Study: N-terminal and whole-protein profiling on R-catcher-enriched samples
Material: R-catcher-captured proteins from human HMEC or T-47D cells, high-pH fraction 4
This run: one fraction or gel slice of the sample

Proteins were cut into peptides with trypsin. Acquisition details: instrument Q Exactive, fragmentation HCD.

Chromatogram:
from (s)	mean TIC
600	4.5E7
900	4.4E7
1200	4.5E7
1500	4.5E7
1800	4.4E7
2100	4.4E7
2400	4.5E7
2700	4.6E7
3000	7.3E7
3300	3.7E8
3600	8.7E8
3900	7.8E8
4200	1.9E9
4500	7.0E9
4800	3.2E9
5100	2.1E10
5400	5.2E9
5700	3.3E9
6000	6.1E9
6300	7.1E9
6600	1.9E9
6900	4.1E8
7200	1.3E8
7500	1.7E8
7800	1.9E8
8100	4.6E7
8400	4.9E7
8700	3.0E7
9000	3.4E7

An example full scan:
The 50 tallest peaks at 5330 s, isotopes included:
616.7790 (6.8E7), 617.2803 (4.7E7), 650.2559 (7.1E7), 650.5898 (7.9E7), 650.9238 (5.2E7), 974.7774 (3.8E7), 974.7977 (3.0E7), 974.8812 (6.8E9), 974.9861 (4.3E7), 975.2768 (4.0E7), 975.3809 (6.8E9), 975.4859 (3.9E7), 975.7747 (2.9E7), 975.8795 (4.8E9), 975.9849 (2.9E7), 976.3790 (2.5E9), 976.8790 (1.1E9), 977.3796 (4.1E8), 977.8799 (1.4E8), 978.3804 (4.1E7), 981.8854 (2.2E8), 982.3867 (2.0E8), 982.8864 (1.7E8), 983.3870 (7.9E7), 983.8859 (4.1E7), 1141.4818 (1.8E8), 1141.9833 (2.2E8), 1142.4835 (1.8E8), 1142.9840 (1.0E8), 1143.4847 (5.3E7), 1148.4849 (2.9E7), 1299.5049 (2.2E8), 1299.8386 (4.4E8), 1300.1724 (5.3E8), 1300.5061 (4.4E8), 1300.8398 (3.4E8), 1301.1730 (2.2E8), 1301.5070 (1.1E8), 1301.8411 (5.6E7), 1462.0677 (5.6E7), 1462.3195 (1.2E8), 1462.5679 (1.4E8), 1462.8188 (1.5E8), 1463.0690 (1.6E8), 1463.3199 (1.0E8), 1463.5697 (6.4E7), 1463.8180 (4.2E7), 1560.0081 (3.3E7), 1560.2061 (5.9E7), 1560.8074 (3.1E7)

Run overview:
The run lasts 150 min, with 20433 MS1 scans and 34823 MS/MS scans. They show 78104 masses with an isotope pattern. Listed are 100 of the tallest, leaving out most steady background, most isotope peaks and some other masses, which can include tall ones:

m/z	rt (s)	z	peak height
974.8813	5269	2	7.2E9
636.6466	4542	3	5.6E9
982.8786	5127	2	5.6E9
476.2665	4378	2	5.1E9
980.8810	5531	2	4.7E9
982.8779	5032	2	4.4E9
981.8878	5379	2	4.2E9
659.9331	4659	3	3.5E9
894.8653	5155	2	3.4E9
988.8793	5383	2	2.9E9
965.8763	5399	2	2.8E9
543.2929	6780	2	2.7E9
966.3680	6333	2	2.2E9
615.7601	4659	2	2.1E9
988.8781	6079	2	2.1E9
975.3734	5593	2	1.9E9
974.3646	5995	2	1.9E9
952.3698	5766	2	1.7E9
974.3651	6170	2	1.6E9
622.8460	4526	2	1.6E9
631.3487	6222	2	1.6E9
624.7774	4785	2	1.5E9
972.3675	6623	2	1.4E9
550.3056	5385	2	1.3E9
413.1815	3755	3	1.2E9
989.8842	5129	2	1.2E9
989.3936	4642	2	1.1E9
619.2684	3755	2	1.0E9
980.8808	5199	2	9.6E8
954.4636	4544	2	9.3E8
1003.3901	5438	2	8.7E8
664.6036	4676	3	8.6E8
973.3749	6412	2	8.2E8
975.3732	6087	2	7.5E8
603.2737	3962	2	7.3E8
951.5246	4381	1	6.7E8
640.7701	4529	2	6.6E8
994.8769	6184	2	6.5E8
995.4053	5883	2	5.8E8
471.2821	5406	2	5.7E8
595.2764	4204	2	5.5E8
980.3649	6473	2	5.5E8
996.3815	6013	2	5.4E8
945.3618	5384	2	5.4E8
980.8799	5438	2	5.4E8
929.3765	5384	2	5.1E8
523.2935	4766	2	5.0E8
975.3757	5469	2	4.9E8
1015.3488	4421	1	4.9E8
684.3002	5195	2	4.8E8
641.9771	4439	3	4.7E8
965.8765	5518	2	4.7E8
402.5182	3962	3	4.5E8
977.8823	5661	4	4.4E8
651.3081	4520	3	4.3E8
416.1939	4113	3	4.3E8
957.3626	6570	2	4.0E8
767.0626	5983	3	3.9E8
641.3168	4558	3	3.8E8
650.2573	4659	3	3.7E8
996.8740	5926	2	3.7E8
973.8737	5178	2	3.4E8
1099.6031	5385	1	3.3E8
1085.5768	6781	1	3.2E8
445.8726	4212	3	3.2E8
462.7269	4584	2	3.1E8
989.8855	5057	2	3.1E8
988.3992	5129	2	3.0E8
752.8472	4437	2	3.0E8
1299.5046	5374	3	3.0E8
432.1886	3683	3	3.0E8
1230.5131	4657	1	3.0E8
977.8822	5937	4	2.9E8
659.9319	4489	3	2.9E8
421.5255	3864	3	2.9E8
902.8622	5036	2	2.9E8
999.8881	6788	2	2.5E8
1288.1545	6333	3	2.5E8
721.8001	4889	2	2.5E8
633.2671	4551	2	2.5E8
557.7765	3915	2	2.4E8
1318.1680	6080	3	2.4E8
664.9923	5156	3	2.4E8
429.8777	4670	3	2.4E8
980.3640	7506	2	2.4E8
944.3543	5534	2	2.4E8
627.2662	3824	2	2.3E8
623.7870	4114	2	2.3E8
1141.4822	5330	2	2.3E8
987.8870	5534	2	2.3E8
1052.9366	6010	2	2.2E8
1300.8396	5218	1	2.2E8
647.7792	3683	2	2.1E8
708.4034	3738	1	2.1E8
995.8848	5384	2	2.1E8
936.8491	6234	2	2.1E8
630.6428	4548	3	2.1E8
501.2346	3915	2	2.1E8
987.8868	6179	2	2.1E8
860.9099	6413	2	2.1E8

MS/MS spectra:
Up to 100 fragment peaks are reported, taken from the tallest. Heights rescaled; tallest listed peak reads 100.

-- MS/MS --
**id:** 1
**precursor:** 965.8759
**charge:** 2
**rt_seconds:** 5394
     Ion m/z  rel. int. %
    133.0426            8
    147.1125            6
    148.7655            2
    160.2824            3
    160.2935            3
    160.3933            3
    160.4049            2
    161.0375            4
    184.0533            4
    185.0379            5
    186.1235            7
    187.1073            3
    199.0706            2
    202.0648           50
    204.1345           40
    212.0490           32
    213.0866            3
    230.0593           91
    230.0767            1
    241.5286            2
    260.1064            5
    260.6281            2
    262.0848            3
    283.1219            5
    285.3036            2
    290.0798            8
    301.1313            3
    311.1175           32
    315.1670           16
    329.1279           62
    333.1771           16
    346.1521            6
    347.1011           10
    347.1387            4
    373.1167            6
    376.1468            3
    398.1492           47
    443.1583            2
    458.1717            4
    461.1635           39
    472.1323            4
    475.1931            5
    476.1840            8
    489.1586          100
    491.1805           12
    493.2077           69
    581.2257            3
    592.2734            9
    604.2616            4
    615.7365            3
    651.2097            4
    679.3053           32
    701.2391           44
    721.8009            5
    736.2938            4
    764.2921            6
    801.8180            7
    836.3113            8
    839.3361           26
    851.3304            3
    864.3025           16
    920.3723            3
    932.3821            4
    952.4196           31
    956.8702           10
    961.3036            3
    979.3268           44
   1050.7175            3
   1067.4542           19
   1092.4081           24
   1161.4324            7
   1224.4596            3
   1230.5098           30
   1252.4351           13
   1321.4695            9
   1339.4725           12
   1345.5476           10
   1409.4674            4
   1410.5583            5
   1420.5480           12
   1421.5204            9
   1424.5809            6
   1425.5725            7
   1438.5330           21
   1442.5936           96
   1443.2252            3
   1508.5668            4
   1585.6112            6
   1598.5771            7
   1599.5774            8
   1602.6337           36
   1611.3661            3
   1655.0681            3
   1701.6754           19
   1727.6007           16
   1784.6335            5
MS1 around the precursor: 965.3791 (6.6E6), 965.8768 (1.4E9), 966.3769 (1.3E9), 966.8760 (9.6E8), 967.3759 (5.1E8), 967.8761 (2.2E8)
Annotation:
mz,ion
133.0426,a1
147.1125,y1
186.1235,y2-H2O
187.1073,y2-NH3
202.0648,a2
204.1345,y2
212.0490,b2-H2O
213.0866,internal PD
230.0593,b2
260.1064,internal VC[Carbamidomethyl]
262.0848,internal C[Carbamidomethyl]E-CO
290.0798,internal C[Carbamidomethyl]E
301.1313,a3
311.1175,b3-H2O
315.1670,y3-H2O
329.1279,b3
333.1771,y3
347.1011,internal C[Carbamidomethyl]EG
347.1387,internal C[Carbamidomethyl]SV
373.1167,internal C[Carbamidomethyl]PD
461.1635,a4
475.1931,y4-H2O
476.1840,y4-NH3
489.1586,b4
491.1805,internal PDYD
493.2077,y4
592.2734,y5
604.2616,internal PDYDL
679.3053,y6
701.2391,b6
721.8009,y12++
764.2921,internal PDYDLC[Carbamidomethyl]
801.8180,y13++
836.3113,a7
839.3361,y7
864.3025,b7
952.4196,y8
956.8702,parent-H2O++
961.3036,b8-H2O
979.3268,b8
1067.4542,y9
1092.4081,b9
1230.5098,y10
1252.4351,b10
1321.4695,b11-H2O
1339.4725,b11
1345.5476,y11
1420.5480,b12-H2O
1424.5809,y12-H2O
1425.5725,y12-NH3
1438.5330,b12
1442.5936,y12
1585.6112,y13-NH3
1598.5771,b13
1599.5774,b13 M+1
1602.6337,y13
1701.6754,y14
1727.6007,b14
1784.6335,b15
Best match: C[Carbamidomethyl]S[Dehydrated]VC[Carbamidomethyl]PDYDLC[Carbamidomethyl]SVC[Carbamidomethyl]EGK (prob. 90%)

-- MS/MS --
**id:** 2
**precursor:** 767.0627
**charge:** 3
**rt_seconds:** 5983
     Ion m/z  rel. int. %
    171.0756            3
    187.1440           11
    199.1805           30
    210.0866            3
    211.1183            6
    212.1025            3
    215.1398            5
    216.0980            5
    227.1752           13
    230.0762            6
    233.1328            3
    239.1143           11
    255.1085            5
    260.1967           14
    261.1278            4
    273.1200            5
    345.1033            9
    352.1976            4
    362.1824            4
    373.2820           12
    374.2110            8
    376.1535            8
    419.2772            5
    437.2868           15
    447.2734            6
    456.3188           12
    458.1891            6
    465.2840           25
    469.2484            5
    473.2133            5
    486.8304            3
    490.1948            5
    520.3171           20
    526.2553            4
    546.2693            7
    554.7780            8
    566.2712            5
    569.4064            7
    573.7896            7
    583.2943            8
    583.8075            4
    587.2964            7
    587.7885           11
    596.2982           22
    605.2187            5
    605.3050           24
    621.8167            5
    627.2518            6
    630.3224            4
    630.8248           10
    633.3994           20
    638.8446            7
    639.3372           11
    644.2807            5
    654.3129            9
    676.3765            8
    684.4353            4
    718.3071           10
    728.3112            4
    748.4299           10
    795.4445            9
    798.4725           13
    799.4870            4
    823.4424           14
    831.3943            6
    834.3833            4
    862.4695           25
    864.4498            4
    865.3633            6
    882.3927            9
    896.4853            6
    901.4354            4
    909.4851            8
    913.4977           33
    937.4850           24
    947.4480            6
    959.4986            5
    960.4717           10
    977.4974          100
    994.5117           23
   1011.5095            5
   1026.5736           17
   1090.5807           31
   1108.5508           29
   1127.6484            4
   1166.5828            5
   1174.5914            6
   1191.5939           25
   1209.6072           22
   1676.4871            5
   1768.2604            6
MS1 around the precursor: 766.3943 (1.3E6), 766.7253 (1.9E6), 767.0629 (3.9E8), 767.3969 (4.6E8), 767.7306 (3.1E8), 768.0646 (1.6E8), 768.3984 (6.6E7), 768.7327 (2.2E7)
Annotation:
mz,ion
187.1440,y3++
199.1805,a2
211.1183,internal TH-CO
212.1025,internal PN
215.1398,internal IT
216.0980,internal NT
227.1752,b2
230.0762,internal DN
233.1328,internal IM[Oxidation]-CO
239.1143,internal TH
255.1085,internal GNT-H2O
260.1967,y2
261.1278,internal IM[Oxidation]
273.1200,internal GNT
345.1033,internal DND
352.1976,internal ITH
373.2820,y3
374.2110,internal IM[Oxidation]L
376.1535,internal DIM[Oxidation]
437.2868,a4
447.2734,b4-H2O
456.3188,y4-CH4SO
458.1891,internal LDND
465.2840,b4
469.2484,b8++
473.2133,internal PNFN
490.1948,internal NDIM[Oxidation]
520.3171,y4
546.2693,b10-NH3++
554.7780,b10++
596.2982,b11-H2O++
605.3050,b11++
633.3994,y5
644.2807,internal PNFNGN
676.3765,b6
748.4299,y6
798.4725,y7-CH4SO
823.4424,b7
862.4695,y7
913.4977,y8-CH4SO
937.4850,b8
960.4717,y8-NH3
977.4974,y8
994.5117,b9
1090.5807,y9
1108.5508,b10
1174.5914,y10-NH3
1191.5939,b11-H2O
1209.6072,b11
Best match: IITHPNFNGNTLDNDIM[Oxidation]LIK (prob. 99%)

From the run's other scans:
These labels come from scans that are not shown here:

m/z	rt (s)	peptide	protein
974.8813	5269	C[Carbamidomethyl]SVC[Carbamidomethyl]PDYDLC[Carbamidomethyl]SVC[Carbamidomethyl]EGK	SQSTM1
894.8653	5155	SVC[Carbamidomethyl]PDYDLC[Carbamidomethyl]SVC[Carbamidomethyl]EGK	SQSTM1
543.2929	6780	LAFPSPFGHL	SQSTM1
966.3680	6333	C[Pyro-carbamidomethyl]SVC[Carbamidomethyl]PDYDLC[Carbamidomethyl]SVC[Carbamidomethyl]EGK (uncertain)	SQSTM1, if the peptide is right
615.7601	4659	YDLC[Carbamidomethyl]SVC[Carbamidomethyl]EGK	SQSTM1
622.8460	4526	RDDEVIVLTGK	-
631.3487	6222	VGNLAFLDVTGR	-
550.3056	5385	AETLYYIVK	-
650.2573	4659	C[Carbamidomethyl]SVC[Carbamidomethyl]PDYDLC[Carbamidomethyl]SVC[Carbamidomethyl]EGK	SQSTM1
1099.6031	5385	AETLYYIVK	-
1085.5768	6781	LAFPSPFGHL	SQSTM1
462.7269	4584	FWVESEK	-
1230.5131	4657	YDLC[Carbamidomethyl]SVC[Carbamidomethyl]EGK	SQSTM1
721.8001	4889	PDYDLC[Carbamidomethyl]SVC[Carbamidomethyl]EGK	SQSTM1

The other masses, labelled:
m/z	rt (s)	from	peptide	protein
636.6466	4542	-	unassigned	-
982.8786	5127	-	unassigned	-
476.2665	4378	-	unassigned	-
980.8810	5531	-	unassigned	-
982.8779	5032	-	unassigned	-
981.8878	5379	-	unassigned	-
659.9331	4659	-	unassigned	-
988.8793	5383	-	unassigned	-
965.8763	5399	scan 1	C[Carbamidomethyl]S[Dehydrated]VC[Carbamidomethyl]PDYDLC[Carbamidomethyl]SVC[Carbamidomethyl]EGK	SQSTM1
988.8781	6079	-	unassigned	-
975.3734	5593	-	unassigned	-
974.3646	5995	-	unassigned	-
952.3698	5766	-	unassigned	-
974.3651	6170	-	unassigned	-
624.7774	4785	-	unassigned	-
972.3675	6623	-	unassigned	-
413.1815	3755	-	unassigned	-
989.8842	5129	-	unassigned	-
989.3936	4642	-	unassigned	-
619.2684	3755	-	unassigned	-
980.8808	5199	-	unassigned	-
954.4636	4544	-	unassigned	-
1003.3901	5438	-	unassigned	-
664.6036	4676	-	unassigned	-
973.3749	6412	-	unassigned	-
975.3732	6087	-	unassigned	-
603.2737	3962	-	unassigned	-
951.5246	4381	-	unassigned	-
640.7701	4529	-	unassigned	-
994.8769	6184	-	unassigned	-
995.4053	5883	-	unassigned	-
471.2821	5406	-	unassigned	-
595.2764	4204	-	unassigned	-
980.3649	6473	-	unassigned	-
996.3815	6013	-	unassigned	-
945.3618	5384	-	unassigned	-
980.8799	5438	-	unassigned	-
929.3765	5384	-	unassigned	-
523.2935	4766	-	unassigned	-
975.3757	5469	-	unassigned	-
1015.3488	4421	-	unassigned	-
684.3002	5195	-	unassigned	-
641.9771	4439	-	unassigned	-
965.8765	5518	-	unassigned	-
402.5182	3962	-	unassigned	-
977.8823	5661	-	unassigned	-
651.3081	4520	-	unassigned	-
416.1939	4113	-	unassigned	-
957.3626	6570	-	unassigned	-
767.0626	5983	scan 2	IITHPNFNGNTLDNDIM[Oxidation]LIK	Trypsin (P00761) of Sus scrofa, a contaminant
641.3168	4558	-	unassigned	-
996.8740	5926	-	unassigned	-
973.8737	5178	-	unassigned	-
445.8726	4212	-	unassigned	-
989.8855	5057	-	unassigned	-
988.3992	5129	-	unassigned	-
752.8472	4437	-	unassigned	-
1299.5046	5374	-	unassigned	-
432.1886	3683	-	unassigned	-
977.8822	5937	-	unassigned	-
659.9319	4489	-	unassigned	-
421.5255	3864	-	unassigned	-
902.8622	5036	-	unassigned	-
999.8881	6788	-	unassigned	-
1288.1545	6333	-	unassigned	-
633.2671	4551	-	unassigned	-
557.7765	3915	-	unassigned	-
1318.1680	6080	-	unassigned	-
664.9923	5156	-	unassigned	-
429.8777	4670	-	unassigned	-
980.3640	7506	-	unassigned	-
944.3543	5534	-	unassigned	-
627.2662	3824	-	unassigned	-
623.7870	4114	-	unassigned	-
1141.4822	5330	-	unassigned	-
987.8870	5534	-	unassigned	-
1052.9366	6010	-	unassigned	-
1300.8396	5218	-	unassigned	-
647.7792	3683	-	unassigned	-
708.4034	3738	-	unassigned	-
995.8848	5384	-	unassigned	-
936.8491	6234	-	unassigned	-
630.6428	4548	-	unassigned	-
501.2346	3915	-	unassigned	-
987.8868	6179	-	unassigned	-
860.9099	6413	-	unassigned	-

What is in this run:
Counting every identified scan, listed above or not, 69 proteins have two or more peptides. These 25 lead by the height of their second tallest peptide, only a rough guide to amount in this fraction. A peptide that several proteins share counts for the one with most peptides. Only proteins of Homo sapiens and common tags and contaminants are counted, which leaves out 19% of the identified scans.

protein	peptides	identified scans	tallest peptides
Sequestosome-1 (SQSTM1, Q13501)	22	356	7.2E9 3.4E9 2.7E9
Trypsin (P00761, Sus scrofa), a common contaminant	3	8	3.9E8 6.9E7 1.3E6
Glutamate dehydrogenase 1, mitochondrial (GLUD1, P00367)	9	13	1.1E8 6.5E7 5.3E7
Streptavidin (P22629, Streptomyces avidinii), a common contaminant	5	15	5.3E8 6.4E7 1.3E7
Keratin, type II cytoskeletal 1 (KRT1, P04264), a common contaminant	5	7	9.6E7 6.1E7 3.6E7
Vimentin (VIM, P08670)	12	20	6.7E7 3.2E7 2.2E7
Keratin, type I cytoskeletal 9 (KRT9, P35527), a common contaminant	4	5	4.2E7 1.1E7 5.9E6
Persulfide dioxygenase ETHE1, mitochondrial (ETHE1, O95571)	3	3	3.5E7 8.7E6 1.9E6
Pyruvate carboxylase, mitochondrial (PC, P11498)	8	11	3.0E7 7.8E6 7.5E6
Early endosome antigen 1 (EEA1, Q15075)	8	11	8.8E6 7.3E6 3.2E6
Heat shock 70 kDa protein 1A (HSPA1A, P0DMV8)	6	6	7.6E6 6.9E6 6.9E6
Peptidyl-prolyl cis-trans isomerase FKBP10 (FKBP10, Q96AY3)	5	6	1.1E7 6.5E6 4.0E6
Keratin, type I cytoskeletal 14 (KRT14, P02533), a common contaminant	2	2	1.3E7 6.0E6
Ferritin heavy chain (FTH1, P02794)	3	4	1.5E7 5.4E6 3.8E6
Propionyl-CoA carboxylase alpha chain, mitochondrial (PCCA, P05165)	6	7	7.1E6 5.3E6 1.7E6
Histone H2A type 1-A (H2AC1, Q96QV6) (or a close relative)	2	2	5.6E6 5.2E6
Histone H2B type 3-B (H2BC26, Q8N257) (or a close relative)	2	3	8.1E6 5.0E6
Elongation factor Tu, mitochondrial (TUFM, P49411)	2	2	5.8E6 5.0E6
Endoplasmic reticulum chaperone BiP (HSPA5, P11021)	4	6	1.5E7 4.8E6 9.9E5
Delta-1-pyrroline-5-carboxylate dehydrogenase, mitochondrial (ALDH4A1, P30038)	2	2	5.9E6 4.5E6
Ferrochelatase, mitochondrial (FECH, P22830)	5	7	4.6E6 3.8E6 3.0E6
Keratin, type I cytoskeletal 18 (KRT18, P05783)	4	4	8.1E6 3.3E6 1.1E6
Serine--tRNA ligase, mitochondrial (SARS2, Q9NP81)	3	3	6.4E6 3.2E6 2.7E6
Heat shock cognate 71 kDa protein (HSPA8, P11142)	7	10	1.3E7 2.7E6 1.9E6
Single-stranded DNA-binding protein, mitochondrial (SSBP1, Q04837)	2	2	8.8E6 2.5E6